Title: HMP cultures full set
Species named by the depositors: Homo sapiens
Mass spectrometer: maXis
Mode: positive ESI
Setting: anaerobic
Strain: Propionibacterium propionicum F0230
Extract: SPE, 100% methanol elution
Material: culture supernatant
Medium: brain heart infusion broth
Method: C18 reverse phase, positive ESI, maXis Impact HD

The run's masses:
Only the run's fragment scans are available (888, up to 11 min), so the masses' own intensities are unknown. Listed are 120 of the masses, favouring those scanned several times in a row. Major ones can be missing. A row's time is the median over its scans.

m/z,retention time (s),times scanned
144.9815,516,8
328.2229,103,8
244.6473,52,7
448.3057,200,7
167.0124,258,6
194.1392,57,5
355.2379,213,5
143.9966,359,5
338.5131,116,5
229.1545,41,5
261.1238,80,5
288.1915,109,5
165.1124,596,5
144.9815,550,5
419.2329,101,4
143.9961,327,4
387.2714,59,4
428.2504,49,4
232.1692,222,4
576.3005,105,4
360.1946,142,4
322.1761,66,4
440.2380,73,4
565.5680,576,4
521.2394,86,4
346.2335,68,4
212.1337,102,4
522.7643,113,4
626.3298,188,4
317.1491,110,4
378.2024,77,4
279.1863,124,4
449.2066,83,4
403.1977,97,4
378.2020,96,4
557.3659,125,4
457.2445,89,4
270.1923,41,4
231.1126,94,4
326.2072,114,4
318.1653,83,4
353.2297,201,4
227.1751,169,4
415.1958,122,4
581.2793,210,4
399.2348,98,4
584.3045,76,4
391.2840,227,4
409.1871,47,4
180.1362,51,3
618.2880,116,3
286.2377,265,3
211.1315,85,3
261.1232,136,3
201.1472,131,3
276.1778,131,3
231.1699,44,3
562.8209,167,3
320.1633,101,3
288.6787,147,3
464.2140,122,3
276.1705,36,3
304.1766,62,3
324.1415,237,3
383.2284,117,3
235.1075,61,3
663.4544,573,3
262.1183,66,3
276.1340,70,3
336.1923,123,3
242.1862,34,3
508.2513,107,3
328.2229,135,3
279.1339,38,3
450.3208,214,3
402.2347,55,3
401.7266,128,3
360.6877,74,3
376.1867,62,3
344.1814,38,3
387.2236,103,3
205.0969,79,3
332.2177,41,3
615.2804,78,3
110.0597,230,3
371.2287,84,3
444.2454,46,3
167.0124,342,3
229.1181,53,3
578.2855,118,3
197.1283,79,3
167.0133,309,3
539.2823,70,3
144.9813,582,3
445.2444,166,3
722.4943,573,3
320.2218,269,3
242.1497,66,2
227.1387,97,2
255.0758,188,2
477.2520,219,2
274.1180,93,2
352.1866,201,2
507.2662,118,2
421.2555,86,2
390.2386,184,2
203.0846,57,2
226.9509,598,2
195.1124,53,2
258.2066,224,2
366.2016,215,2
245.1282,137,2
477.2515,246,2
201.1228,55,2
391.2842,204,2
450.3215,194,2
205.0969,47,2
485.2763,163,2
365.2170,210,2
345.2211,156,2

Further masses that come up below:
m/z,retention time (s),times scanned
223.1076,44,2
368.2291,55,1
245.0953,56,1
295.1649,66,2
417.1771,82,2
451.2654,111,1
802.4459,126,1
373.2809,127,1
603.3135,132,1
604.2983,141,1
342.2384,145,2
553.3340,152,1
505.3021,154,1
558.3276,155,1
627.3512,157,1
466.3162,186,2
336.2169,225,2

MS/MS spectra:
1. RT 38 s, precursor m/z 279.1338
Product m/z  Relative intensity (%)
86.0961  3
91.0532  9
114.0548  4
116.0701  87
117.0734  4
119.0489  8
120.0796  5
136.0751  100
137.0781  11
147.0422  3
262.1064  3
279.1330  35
tyrosyl-proline, C14H18N2O4, [M+H]+, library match (level 2). SMILES NC(Cc1ccc(O)cc1)C(=O)N1CCCC1C(=O)O. Belongs to Carboxylic acids and derivatives.
Assigned peaks: m/z 86.0961 C5H12N+; m/z 91.0532 C7H7+ benzyl/tropylium; m/z 114.0548 C5H8NO2+ (*N1CCCC1C(=O)O); m/z 116.0701 C5H10NO2+ (*N1CCCC1C(=O)O); m/z 119.0489 C8H7O+; m/z 136.0751 C8H10NO+ tyrosine immonium; m/z 262.1064 C14H16NO4+ (loss of NH3); m/z 279.1330 C14H19N2O4+ (precursor)

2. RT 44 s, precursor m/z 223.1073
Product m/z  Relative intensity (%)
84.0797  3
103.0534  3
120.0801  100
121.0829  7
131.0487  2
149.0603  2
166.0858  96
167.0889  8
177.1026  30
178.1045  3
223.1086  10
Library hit: Glycyl-L-phenylalanine; C11H14N2O3; [M+H]+; NCC(=O)NC(Cc1ccccc1)C(=O)O. No standard was run, so an isomer is possible. Class: Organic acids and derivatives > Carboxylic acids and derivatives.
Assigned peaks: m/z 103.0534 C8H7+; m/z 131.0487 C9H7O+ (loss of C2H8N2O2); m/z 166.0858 C9H12NO2+ (*NC(Cc1ccccc1)C(=O)O); m/z 177.1026 C10H13N2O+ (loss of CH2O2); m/z 223.1086 C11H15N2O3+ (precursor)

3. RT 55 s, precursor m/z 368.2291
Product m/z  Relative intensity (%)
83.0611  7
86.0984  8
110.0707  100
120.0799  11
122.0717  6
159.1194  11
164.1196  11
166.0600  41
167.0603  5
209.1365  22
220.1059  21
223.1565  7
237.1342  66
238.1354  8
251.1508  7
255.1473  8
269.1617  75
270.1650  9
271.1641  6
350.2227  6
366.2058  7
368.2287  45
[M+H]+ of C17H29N5O4; a weak lead is CC(C)CC(NC(=O)C(Cc1cnc[nH]1)NC(=O)C(N)C(C)C)C(=O)O or something close to it. Class: Polypeptides.
Assigned peaks: m/z 110.0707 C5H8N3+; m/z 122.0717 C6H8N3+; m/z 164.1196 C11H16O+•; m/z 166.0600 C7H8N3O2+; m/z 167.0603 C11H7N2+; m/z 237.1342 C11H17N4O2+; m/z 368.2287 C17H30N5O4+ (precursor)
Possible structures for C17H29N5O4 [M+H]+ (probability): CCC(C)C(NC(=O)C(Cc1cnc[nH]1)NC(=O)C(N)C(C)C)C(=O)O: 12%; CC(C)CC(NC(=O)C(Cc1cnc[nH]1)NC(=O)C(N)C(C)C)C(=O)O: 12%; something else: 76%

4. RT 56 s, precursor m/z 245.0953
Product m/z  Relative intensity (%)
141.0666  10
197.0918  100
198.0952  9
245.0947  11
[M+H]+ of C10H16N2O3S; a weak lead is CSCCC1NC(=O)C2CC(O)CN2C1=O or something close to it. Class: Carboxylic acids and derivatives.
Assigned peaks: m/z 197.0918 C9H13N2O3+ (loss of CH4S); m/z 245.0947 C10H17N2O3S+ (precursor)

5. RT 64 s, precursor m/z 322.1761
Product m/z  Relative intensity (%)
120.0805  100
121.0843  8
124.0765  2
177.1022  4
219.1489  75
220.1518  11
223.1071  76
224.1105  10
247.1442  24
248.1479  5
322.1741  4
[M+H]+ of C16H23N3O4; probably Val-Phe-Gly, CC(C)C(N)C(=O)NC(Cc1ccccc1)C(=O)NCC(=O)O or a near isomer. Class: Polypeptides.
Assigned peaks: m/z 219.1489 C13H19N2O+; m/z 223.1071 C11H15N2O3+ (loss of C5H9NO); m/z 247.1442 C14H19N2O2+ (loss of C2H5NO2); m/z 322.1741 C16H24N3O4+ (precursor)

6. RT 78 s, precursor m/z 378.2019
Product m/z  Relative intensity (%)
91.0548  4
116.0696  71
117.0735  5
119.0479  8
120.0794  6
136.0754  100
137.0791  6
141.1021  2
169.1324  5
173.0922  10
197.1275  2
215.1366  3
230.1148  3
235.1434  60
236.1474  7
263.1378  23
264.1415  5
[M+H]+ of C19H27N3O5; probably Tyr-Val-Pro, CC(C)C(NC(=O)C(N)Cc1ccc(O)cc1)C(=O)N1CCCC1C(=O)O or a near isomer. Class: Carboxylic acids and derivatives.
Assigned peaks: m/z 91.0548 C7H7+; m/z 116.0696 C5H10NO2+; m/z 119.0479 C8H7O+; m/z 136.0754 C8H10NO+; m/z 169.1324 C9H17N2O+; m/z 173.0922 C7H13N2O3+; m/z 235.1434 C13H19N2O2+; m/z 263.1378 C14H19N2O3+

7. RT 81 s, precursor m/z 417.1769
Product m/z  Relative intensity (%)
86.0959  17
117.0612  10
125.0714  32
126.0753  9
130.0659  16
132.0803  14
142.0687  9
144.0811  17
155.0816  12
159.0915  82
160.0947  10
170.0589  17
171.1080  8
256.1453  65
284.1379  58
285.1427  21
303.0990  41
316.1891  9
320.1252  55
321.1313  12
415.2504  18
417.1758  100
[M+H]+ of C20H24N4O6; probably O=C(O)CC(NC(=O)C(Cc1c[nH]c2ccccc12)NC(=O)C1CCCN1)C(=O)O or a near isomer.
Assigned peaks: m/z 86.0959 C5H12N+; m/z 125.0714 C6H9N2O+; m/z 132.0803 C9H10N+; m/z 144.0811 C10H10N+; m/z 155.0816 C7H11N2O2+; m/z 159.0915 C10H11N2+; m/z 170.0589 C11H8NO+; m/z 256.1453 C17H20O2+•; m/z 284.1379 C16H18N3O2+; m/z 303.0990 C18H13N3O2+•; m/z 316.1891 C17H24N4O2+•; m/z 417.1758 C20H25N4O6+ (precursor)

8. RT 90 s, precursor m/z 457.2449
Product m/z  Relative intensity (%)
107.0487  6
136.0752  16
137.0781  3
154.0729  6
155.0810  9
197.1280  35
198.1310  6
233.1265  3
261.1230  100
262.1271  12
[M+H]+ of C24H32N4O5; a weak lead is Mabetailiamide, CC(C)C1NC(=O)C2CCCN2C(=O)C(Cc2ccc(O)cc2)NC(=O)C2CCCN2C1=O or something close to it. Class: Carboxylic acids and derivatives.
Assigned peaks: m/z 107.0487 C7H7O+; m/z 136.0752 C8H10NO+; m/z 155.0810 C7H11N2O2+; m/z 197.1280 C10H17N2O2+; m/z 261.1230 C14H17N2O3+

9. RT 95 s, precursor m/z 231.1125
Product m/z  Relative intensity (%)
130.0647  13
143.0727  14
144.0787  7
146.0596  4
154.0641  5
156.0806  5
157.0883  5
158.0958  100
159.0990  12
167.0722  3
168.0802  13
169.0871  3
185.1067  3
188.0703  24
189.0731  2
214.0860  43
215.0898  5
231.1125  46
Neutral formula C13H14N2O2 ([M+H]+); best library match Tetrahydroharman-3-carboxylic acid, SMILES CC1NC(C(=O)O)Cc2c1[nH]c1ccccc21. Belongs to Harmala alkaloids.
Assigned peaks: m/z 130.0647 C9H8N+ indolylmethyl (quinolinium); m/z 143.0727 C10H9N+•; m/z 146.0596 C9H8NO+ (loss of C4H7NO); m/z 154.0641 C11H8N+ (loss of C2H7NO2); m/z 158.0958 C11H12N+ (loss of C2H3NO2); m/z 168.0802 C12H10N+ (loss of CH5NO2); m/z 188.0703 C11H10NO2+ (loss of C2H5N); m/z 214.0860 C13H12NO2+ (loss of NH3); m/z 231.1125 C13H15N2O2+ (precursor)

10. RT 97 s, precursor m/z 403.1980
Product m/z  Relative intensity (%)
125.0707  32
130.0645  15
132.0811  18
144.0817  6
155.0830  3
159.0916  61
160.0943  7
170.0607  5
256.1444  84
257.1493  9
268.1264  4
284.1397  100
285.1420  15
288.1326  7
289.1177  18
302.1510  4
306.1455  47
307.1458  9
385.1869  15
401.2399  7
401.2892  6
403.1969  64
[M+H]+ of C20H26N4O5; a weak lead is CC(O)C(NC(=O)C(Cc1c[nH]c2ccccc12)NC(=O)C1CCCN1)C(=O)O or something close to it. Class: Carboxylic acids and derivatives.
Assigned peaks: m/z 125.0707 C6H9N2O+; m/z 130.0645 C9H8N+; m/z 132.0811 C9H10N+; m/z 159.0916 C10H11N2+; m/z 256.1444 C15H18N3O+; m/z 284.1397 C18H20O3+•; m/z 288.1326 C15H18N3O3+; m/z 289.1177 C15H17N2O4+; m/z 385.1869 C20H25N4O4+ (loss of H2O); m/z 403.1969 C20H27N4O5+ (precursor)

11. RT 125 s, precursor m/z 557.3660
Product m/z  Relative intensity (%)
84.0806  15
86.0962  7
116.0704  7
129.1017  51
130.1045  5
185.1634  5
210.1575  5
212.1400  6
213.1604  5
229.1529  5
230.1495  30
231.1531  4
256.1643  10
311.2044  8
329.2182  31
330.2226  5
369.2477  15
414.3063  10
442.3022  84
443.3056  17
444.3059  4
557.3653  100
[M+H]+ of C26H48N6O7; a weak lead is CCC(C)C(NC(=O)C(NC(=O)C(CCCCN)NC(=O)C(N)C(C)O)C(C)C)C(=O)N1CCCC1C(=O)O or something close to it.
Assigned peaks: m/z 84.0806 C5H10N+; m/z 86.0962 C5H12N+; m/z 116.0704 C5H10NO2+; m/z 129.1017 C6H13N2O+; m/z 185.1634 C10H21N2O+; m/z 230.1495 C10H20N3O3+; m/z 256.1643 C12H22N3O3+; m/z 329.2182 C15H29N4O4+; m/z 369.2477 C18H33N4O4+; m/z 414.3063 C20H40N5O4+; m/z 557.3653 C26H49N6O7+ (precursor)
Possible structures for C26H48N6O7 [M+H]+ (probability): CCC(C)C(NC(=O)C(NC(=O)C(CCCCN)NC(=O)C(N)C(C)O)C(C)C)C(=O)N1CCCC1C(=O)O: 16%; something else: 84%

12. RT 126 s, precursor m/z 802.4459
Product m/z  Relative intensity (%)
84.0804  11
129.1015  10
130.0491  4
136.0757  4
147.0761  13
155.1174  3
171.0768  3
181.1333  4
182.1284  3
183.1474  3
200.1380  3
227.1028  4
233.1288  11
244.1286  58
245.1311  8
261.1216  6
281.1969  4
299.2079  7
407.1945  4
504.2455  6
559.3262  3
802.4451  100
[M+H]+ of C38H59N9O10; a weak lead is CC(NC(=O)C(N)CCCCN)C(=O)NC(C(=O)N1CCCC1C(=O)NC(Cc1ccc(O)cc1)C(=O)N1CCCC1C(=O)NC(CCC(N)=O)C(=O)O)C(C)C or something close to it. Class: Carboxylic acids and derivatives.
Assigned peaks: m/z 84.0804 C5H10N+; m/z 129.1015 C6H13N2O+; m/z 130.0491 C5H8NO3+; m/z 136.0757 C8H10NO+; m/z 147.0761 C5H11N2O3+; m/z 155.1174 C8H15N2O+; m/z 171.0768 C7H11N2O3+; m/z 181.1333 C10H17N2O+; m/z 182.1284 C9H16N3O+; m/z 200.1380 C9H18N3O2+; m/z 244.1286 C10H18N3O4+; m/z 261.1216 C14H17N2O3+; m/z 281.1969 C14H25N4O2+; m/z 407.1945 C24H27N2O4+; m/z 802.4451 C38H60N9O10+ (precursor)

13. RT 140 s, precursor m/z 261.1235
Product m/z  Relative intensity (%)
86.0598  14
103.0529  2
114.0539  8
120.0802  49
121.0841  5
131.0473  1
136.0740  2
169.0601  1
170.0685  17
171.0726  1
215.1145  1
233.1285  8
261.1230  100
Tentative: cyclo(Phe-4-Hyp) (C14H16N2O3, [M+H]+), O=C1NC(Cc2ccccc2)C(=O)N2CC(O)CC12, or a close isomer. Class: Organic acids and derivatives > Carboxylic acids and derivatives.
Assigned peaks: m/z 103.0529 C8H7+; m/z 114.0539 C5H8NO2+; m/z 170.0685 C7H10N2O3+•; m/z 233.1285 C13H17N2O2+ (loss of CO); m/z 261.1230 C14H17N2O3+ (precursor)

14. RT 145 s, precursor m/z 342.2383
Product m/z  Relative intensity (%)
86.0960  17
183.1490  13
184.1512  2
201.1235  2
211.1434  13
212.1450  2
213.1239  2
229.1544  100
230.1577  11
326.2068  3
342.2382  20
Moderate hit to diprotin A, CCC(C)C(N)C(=O)N1CCCC1C(=O)NC(C(=O)O)C(C)CC; C17H31N3O4 as [M+H]+. The formula is firmer than the structure. Compound class: Organic acids and derivatives > Carboxylic acids and derivatives.
Assigned peaks: m/z 86.0960 C5H12N+; m/z 183.1490 C10H19N2O+; m/z 211.1434 C11H19N2O2+; m/z 229.1544 C11H21N2O3+; m/z 342.2382 C17H32N3O4+ (precursor)

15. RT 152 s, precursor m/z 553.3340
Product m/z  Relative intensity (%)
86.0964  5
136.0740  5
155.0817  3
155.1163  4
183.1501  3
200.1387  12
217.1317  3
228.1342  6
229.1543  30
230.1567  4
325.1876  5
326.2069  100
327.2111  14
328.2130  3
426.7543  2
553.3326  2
[M+H]+ of C26H44N6O7; a weak lead is CCC(C)C(NC(=O)C(N)CC(N)=O)C(=O)N1CCCC1C(=O)N1CCCC1C(=O)NC(CC(C)C)C(=O)O or something close to it. Class: Polypeptides.
Assigned peaks: m/z 86.0964 C5H12N+; m/z 200.1387 C9H18N3O2+; m/z 228.1342 C10H18N3O3+; m/z 229.1543 C11H21N2O3+; m/z 326.2069 C16H28N3O4+; m/z 553.3326 C26H45N6O7+ (precursor)

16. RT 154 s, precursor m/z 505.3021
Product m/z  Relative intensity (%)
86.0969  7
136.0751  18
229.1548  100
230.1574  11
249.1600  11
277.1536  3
[M+H]+ of C26H40N4O6; a weak lead is CCC(C)C(NC(=O)C1CCCN1C(=O)C(NC(=O)C(N)Cc1ccc(O)cc1)C(C)CC)C(=O)O or something close to it. Class: Polypeptides.
Assigned peaks: m/z 86.0969 C5H12N+; m/z 136.0751 C8H10NO+; m/z 229.1548 C11H21N2O3+; m/z 249.1600 C14H21N2O2+
Possible structures for C26H40N4O6 [M+H]+ (probability): CCC(C)C(NC(=O)C1CCCN1C(=O)C(NC(=O)C(N)Cc1ccc(O)cc1)C(C)CC)C(=O)O: 38%; CCC(C)C(NC(=O)C1CCCN1C(=O)C(CC(C)C)NC(=O)C(N)Cc1ccc(O)cc1)C(=O)O (in silico): 3%; CCC(C)C(NC(=O)C(N)Cc1ccc(O)cc1)C(=O)N1CCCC1C(=O)NC(CC(C)C)C(=O)O (in silico): 3%; something else: 56%

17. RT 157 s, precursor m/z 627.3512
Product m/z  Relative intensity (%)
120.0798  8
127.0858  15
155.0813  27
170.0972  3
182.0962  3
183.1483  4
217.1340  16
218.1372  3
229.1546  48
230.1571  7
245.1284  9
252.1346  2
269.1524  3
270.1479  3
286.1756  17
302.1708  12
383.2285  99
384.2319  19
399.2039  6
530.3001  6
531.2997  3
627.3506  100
[M+H]+ of C32H46N6O7; probably Isoleucine, L-prolyl-phenylalanyl-prolylglycyl-prolyl-, CCC(C)C(NC(=O)C1CCCN1C(=O)CNC(=O)C1CCCN1C(=O)C(Cc1ccccc1)NC(=O)C1CCCN1)C(=O)O or a near isomer. Class: Polypeptides.
Assigned peaks: m/z 127.0858 C6H11N2O+; m/z 155.0813 C7H11N2O2+; m/z 229.1546 C11H21N2O3+; m/z 245.1284 C14H17N2O2+; m/z 286.1756 C13H24N3O4+; m/z 302.1708 C13H24N3O5+; m/z 383.2285 C18H31N4O5+; m/z 627.3506 C32H47N6O7+ (precursor)

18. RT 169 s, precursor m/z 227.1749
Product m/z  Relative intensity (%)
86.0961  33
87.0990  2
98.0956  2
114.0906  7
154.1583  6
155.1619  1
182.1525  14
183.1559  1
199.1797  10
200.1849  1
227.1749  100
[M+H]+ of C12H22N2O2; a weak lead is Cyclo(L-leucyl-leucyl), CC(C)CC1NC(=O)C(CC(C)C)NC1=O or something close to it. Class: Carboxylic acids and derivatives.
Assigned peaks: m/z 86.0961 C5H12N+; m/z 98.0956 C6H12N+; m/z 114.0906 C6H12NO+; m/z 154.1583 C10H20N+ (loss of C2H3NO2); m/z 182.1525 C11H20NO+ (loss of CH3NO); m/z 199.1797 C11H23N2O+ (loss of CO); m/z 227.1749 C12H23N2O2+ (precursor)

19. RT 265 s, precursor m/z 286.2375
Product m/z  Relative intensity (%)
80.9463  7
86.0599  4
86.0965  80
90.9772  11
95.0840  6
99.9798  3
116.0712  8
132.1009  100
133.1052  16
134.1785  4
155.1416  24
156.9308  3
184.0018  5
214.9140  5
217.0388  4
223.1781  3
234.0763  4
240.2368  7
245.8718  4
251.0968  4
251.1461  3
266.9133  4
[M+H]+ of C16H31NO3; a weak lead is Leu-C10:0, CCCCCCCCCC(=O)NC(CC(C)C)C(=O)O or something close to it. This scan alone may not settle the call.
Assigned peaks: m/z 86.0965 C5H12N+; m/z 116.0712 C5H10NO2+; m/z 132.1009 C6H14NO2+; m/z 155.1416 C10H19O+
Possible structures for C16H31NO3 [M+H]+ (probability): Leu-C10:0, CCCCCCCCCC(=O)NC(CC(C)C)C(=O)O: 39%; 2-(decanoylamino)hexanoic acid, CCCCCCCCCC(=O)NC(CCCC)C(=O)O: 6%; 2-(decanoylamino)-3-methylpentanoic acid, CCCCCCCCCC(=O)NC(C(=O)O)C(C)CC (in silico): 4%; something else: 51%

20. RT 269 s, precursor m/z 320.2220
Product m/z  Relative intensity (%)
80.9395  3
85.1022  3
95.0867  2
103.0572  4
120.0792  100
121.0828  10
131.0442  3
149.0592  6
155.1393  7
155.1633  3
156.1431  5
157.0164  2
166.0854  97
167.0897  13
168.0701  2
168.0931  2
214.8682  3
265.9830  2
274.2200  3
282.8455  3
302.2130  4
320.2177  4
C19H29NO3, seen as [M+H]+. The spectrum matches Phe-C10:0, CCCCCCCCCC(=O)NC(Cc1ccccc1)C(=O)O (MSI level 2).
Assigned peaks: m/z 149.0592 C9H9O2+ (*C(Cc1ccccc1)C(=O)O); m/z 166.0854 C9H12NO2+ (*NC(Cc1ccccc1)C(=O)O); m/z 320.2177 C19H30NO3+ (precursor)

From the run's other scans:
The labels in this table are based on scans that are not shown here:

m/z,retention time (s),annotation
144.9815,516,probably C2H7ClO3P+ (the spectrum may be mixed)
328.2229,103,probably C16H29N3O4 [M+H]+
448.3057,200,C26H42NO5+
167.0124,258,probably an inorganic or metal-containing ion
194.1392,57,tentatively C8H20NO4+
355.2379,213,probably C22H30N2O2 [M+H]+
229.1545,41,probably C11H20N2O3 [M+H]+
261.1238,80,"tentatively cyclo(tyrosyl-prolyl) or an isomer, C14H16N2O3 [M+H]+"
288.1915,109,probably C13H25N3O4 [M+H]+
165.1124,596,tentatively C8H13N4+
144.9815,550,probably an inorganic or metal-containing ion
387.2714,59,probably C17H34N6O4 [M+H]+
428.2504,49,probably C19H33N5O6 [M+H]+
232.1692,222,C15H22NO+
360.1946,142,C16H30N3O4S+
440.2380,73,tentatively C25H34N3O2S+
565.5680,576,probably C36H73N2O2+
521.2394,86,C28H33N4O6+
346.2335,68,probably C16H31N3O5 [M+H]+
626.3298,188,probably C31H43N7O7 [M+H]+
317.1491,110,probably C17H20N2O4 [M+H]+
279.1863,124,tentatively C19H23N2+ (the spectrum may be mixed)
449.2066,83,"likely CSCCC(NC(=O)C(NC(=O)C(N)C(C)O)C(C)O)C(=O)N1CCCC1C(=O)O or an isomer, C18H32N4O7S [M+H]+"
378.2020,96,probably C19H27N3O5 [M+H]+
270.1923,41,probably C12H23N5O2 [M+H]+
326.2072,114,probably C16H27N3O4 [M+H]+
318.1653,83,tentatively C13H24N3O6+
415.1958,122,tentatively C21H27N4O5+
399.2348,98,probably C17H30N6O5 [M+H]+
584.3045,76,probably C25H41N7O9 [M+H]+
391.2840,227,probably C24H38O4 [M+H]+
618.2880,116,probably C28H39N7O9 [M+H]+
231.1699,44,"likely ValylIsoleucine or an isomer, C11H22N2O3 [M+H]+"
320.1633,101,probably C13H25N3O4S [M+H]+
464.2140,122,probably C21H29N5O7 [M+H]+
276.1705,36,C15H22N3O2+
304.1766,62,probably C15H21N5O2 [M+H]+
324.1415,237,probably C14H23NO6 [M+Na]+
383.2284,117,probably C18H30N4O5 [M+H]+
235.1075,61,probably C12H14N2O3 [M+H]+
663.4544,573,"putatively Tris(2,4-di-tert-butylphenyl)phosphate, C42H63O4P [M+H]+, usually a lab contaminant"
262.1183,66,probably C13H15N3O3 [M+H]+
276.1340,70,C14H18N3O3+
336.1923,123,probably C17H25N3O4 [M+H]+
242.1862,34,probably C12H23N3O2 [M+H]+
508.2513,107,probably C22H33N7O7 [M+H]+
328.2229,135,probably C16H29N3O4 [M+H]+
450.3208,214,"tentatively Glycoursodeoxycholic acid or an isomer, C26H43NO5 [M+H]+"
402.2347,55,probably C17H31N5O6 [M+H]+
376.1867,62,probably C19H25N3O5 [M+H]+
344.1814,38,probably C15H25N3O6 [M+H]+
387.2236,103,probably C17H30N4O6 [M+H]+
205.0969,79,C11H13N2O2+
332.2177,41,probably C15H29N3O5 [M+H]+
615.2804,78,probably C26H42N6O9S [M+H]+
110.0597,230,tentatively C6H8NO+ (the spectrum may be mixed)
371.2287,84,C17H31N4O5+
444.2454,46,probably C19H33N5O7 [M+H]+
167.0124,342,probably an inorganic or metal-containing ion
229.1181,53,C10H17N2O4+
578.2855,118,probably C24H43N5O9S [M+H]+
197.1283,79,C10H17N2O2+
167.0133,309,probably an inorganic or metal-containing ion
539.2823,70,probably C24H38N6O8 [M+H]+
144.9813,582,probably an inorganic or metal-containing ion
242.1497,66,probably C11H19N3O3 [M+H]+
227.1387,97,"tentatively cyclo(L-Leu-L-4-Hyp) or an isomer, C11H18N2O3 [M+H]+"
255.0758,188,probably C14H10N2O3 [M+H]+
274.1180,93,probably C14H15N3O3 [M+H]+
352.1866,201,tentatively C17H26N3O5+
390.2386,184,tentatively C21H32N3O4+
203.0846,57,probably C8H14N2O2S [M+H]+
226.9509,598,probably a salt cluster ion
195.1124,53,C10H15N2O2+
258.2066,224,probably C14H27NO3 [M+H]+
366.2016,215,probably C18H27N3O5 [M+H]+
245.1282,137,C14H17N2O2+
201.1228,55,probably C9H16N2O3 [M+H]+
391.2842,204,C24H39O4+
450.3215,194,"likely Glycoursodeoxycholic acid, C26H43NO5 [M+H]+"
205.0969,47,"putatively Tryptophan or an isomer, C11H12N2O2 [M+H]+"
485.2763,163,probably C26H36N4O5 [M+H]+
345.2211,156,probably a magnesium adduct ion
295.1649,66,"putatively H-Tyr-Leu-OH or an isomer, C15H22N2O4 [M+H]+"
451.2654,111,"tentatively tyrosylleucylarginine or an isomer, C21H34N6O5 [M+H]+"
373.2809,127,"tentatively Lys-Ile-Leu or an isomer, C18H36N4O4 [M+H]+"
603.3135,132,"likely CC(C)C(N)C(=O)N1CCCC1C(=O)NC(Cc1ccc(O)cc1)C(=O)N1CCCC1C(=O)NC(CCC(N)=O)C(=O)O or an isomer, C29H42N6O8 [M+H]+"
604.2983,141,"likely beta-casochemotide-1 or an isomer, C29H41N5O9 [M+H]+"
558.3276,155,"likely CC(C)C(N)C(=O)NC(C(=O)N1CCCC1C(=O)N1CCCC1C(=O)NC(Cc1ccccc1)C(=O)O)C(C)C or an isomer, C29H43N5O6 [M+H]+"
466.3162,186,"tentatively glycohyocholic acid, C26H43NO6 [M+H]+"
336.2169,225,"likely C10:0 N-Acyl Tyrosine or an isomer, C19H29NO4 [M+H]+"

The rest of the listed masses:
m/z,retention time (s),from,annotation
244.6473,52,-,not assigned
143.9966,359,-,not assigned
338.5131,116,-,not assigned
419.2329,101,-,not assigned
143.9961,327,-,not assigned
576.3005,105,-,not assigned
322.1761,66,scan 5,"likely Val-Phe-Gly or an isomer, C16H23N3O4 [M+H]+"
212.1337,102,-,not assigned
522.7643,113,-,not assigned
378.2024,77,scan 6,"likely Tyr-Val-Pro or an isomer, C19H27N3O5 [M+H]+"
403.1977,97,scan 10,"tentatively CC(O)C(NC(=O)C(Cc1c[nH]c2ccccc12)NC(=O)C1CCCN1)C(=O)O or an isomer, C20H26N4O5 [M+H]+"
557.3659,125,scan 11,"tentatively CCC(C)C(NC(=O)C(NC(=O)C(CCCCN)NC(=O)C(N)C(C)O)C(C)C)C(=O)N1CCCC1C(=O)O or an isomer, C26H48N6O7 [M+H]+"
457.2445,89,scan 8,"tentatively Mabetailiamide or an isomer, C24H32N4O5 [M+H]+"
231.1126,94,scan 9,"putatively Tetrahydroharman-3-carboxylic acid, C13H14N2O2 [M+H]+"
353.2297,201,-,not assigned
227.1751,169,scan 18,"tentatively Cyclo(L-leucyl-leucyl) or an isomer, C12H22N2O2 [M+H]+"
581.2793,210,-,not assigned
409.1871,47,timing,probably [2M+H]+ of the molecule that gives 205.0969 (putatively Tryptophan or an isomer)
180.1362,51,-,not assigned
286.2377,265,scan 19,"tentatively Leu-C10:0 or an isomer, C16H31NO3 [M+H]+"
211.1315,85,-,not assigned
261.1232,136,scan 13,"tentatively cyclo(Phe-4-Hyp) or an isomer, C14H16N2O3 [M+H]+"
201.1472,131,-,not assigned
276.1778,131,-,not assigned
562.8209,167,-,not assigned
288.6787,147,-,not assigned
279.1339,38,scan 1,"putatively tyrosyl-proline, C14H18N2O4 [M+H]+"
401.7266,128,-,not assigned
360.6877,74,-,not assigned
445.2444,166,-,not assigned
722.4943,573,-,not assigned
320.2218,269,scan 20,"putatively Phe-C10:0, C19H29NO3 [M+H]+"
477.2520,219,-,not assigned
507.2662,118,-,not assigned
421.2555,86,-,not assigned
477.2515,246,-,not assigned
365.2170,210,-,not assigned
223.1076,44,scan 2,"putatively Glycyl-L-phenylalanine, C11H14N2O3 [M+H]+"
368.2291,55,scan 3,"tentatively CC(C)CC(NC(=O)C(Cc1cnc[nH]1)NC(=O)C(N)C(C)C)C(=O)O or an isomer, C17H29N5O4 [M+H]+"
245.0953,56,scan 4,"tentatively CSCCC1NC(=O)C2CC(O)CN2C1=O or an isomer, C10H16N2O3S [M+H]+"
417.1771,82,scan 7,"likely O=C(O)CC(NC(=O)C(Cc1c[nH]c2ccccc12)NC(=O)C1CCCN1)C(=O)O or an isomer, C20H24N4O6 [M+H]+"
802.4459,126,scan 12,"tentatively CC(NC(=O)C(N)CCCCN)C(=O)NC(C(=O)N1CCCC1C(=O)NC(Cc1ccc(O)cc1)C(=O)N1CCCC1C(=O)NC(CCC(N)=O)C(=O)O)C(C)C or an isomer, C38H59N9O10 [M+H]+"
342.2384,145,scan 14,"tentatively diprotin A or an isomer, C17H31N3O4 [M+H]+"
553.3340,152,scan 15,"tentatively CCC(C)C(NC(=O)C(N)CC(N)=O)C(=O)N1CCCC1C(=O)N1CCCC1C(=O)NC(CC(C)C)C(=O)O or an isomer, C26H44N6O7 [M+H]+"
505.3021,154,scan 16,"tentatively CCC(C)C(NC(=O)C1CCCN1C(=O)C(NC(=O)C(N)Cc1ccc(O)cc1)C(C)CC)C(=O)O or an isomer, C26H40N4O6 [M+H]+"
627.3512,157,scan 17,"likely Isoleucine, L-prolyl-phenylalanyl-prolylglycyl-prolyl- or an isomer, C32H46N6O7 [M+H]+"

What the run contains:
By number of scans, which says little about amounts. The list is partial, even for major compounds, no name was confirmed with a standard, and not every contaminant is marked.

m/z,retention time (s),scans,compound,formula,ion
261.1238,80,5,tentatively cyclo(tyrosyl-prolyl) or an isomer,C14H16N2O3,[M+H]+
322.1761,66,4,likely Val-Phe-Gly or an isomer,C16H23N3O4,[M+H]+
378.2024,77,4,likely Tyr-Val-Pro or an isomer,C19H27N3O5,[M+H]+
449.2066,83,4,likely CSCCC(NC(=O)C(NC(=O)C(N)C(C)O)C(C)O)C(=O)N1CCCC1C(=O)O or an isomer,C18H32N4O7S,[M+H]+
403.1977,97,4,tentatively CC(O)C(NC(=O)C(Cc1c[nH]c2ccccc12)NC(=O)C1CCCN1)C(=O)O or an isomer,C20H26N4O5,[M+H]+
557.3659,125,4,tentatively CCC(C)C(NC(=O)C(NC(=O)C(CCCCN)NC(=O)C(N)C(C)O)C(C)C)C(=O)N1CCCC1C(=O)O or an isomer,C26H48N6O7,[M+H]+
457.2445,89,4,tentatively Mabetailiamide or an isomer,C24H32N4O5,[M+H]+
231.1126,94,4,putatively Tetrahydroharman-3-carboxylic acid,C13H14N2O2,[M+H]+
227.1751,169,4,tentatively Cyclo(L-leucyl-leucyl) or an isomer,C12H22N2O2,[M+H]+
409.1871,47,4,putatively Tryptophan or an isomer,C11H12N2O2,probably [2M+H]+
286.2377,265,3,tentatively Leu-C10:0 or an isomer,C16H31NO3,[M+H]+
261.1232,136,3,tentatively cyclo(Phe-4-Hyp) or an isomer,C14H16N2O3,[M+H]+
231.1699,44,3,likely ValylIsoleucine or an isomer,C11H22N2O3,[M+H]+
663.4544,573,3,"putatively Tris(2,4-di-tert-butylphenyl)phosphate, usually a lab contaminant",C42H63O4P,[M+H]+
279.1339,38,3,putatively tyrosyl-proline,C14H18N2O4,[M+H]+
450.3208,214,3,tentatively Glycoursodeoxycholic acid or an isomer,C26H43NO5,[M+H]+
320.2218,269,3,putatively Phe-C10:0,C19H29NO3,[M+H]+
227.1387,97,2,tentatively cyclo(L-Leu-L-4-Hyp) or an isomer,C11H18N2O3,[M+H]+
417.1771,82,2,likely O=C(O)CC(NC(=O)C(Cc1c[nH]c2ccccc12)NC(=O)C1CCCN1)C(=O)O or an isomer,C20H24N4O6,[M+H]+
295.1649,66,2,putatively H-Tyr-Leu-OH or an isomer,C15H22N2O4,[M+H]+
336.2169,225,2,likely C10:0 N-Acyl Tyrosine or an isomer,C19H29NO4,[M+H]+
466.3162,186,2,tentatively glycohyocholic acid,C26H43NO6,[M+H]+
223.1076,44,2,putatively Glycyl-L-phenylalanine,C11H14N2O3,[M+H]+
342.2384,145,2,tentatively diprotin A or an isomer,C17H31N3O4,[M+H]+
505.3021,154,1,tentatively CCC(C)C(NC(=O)C1CCCN1C(=O)C(NC(=O)C(N)Cc1ccc(O)cc1)C(C)CC)C(=O)O or an isomer,C26H40N4O6,[M+H]+
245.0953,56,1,tentatively CSCCC1NC(=O)C2CC(O)CN2C1=O or an isomer,C10H16N2O3S,[M+H]+
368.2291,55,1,tentatively CC(C)CC(NC(=O)C(Cc1cnc[nH]1)NC(=O)C(N)C(C)C)C(=O)O or an isomer,C17H29N5O4,[M+H]+
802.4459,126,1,tentatively CC(NC(=O)C(N)CCCCN)C(=O)NC(C(=O)N1CCCC1C(=O)NC(Cc1ccc(O)cc1)C(=O)N1CCCC1C(=O)NC(CCC(N)=O)C(=O)O)C(C)C or an isomer,C38H59N9O10,[M+H]+
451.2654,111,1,tentatively tyrosylleucylarginine or an isomer,C21H34N6O5,[M+H]+
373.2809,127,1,tentatively Lys-Ile-Leu or an isomer,C18H36N4O4,[M+H]+
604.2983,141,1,likely beta-casochemotide-1 or an isomer,C29H41N5O9,[M+H]+
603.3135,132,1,likely CC(C)C(N)C(=O)N1CCCC1C(=O)NC(Cc1ccc(O)cc1)C(=O)N1CCCC1C(=O)NC(CCC(N)=O)C(=O)O or an isomer,C29H42N6O8,[M+H]+
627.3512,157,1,"likely Isoleucine, L-prolyl-phenylalanyl-prolylglycyl-prolyl- or an isomer",C32H46N6O7,[M+H]+
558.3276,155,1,likely CC(C)C(N)C(=O)NC(C(=O)N1CCCC1C(=O)N1CCCC1C(=O)NC(Cc1ccccc1)C(=O)O)C(C)C or an isomer,C29H43N5O6,[M+H]+
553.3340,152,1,tentatively CCC(C)C(NC(=O)C(N)CC(N)=O)C(=O)N1CCCC1C(=O)N1CCCC1C(=O)NC(CC(C)C)C(=O)O or an isomer,C26H44N6O7,[M+H]+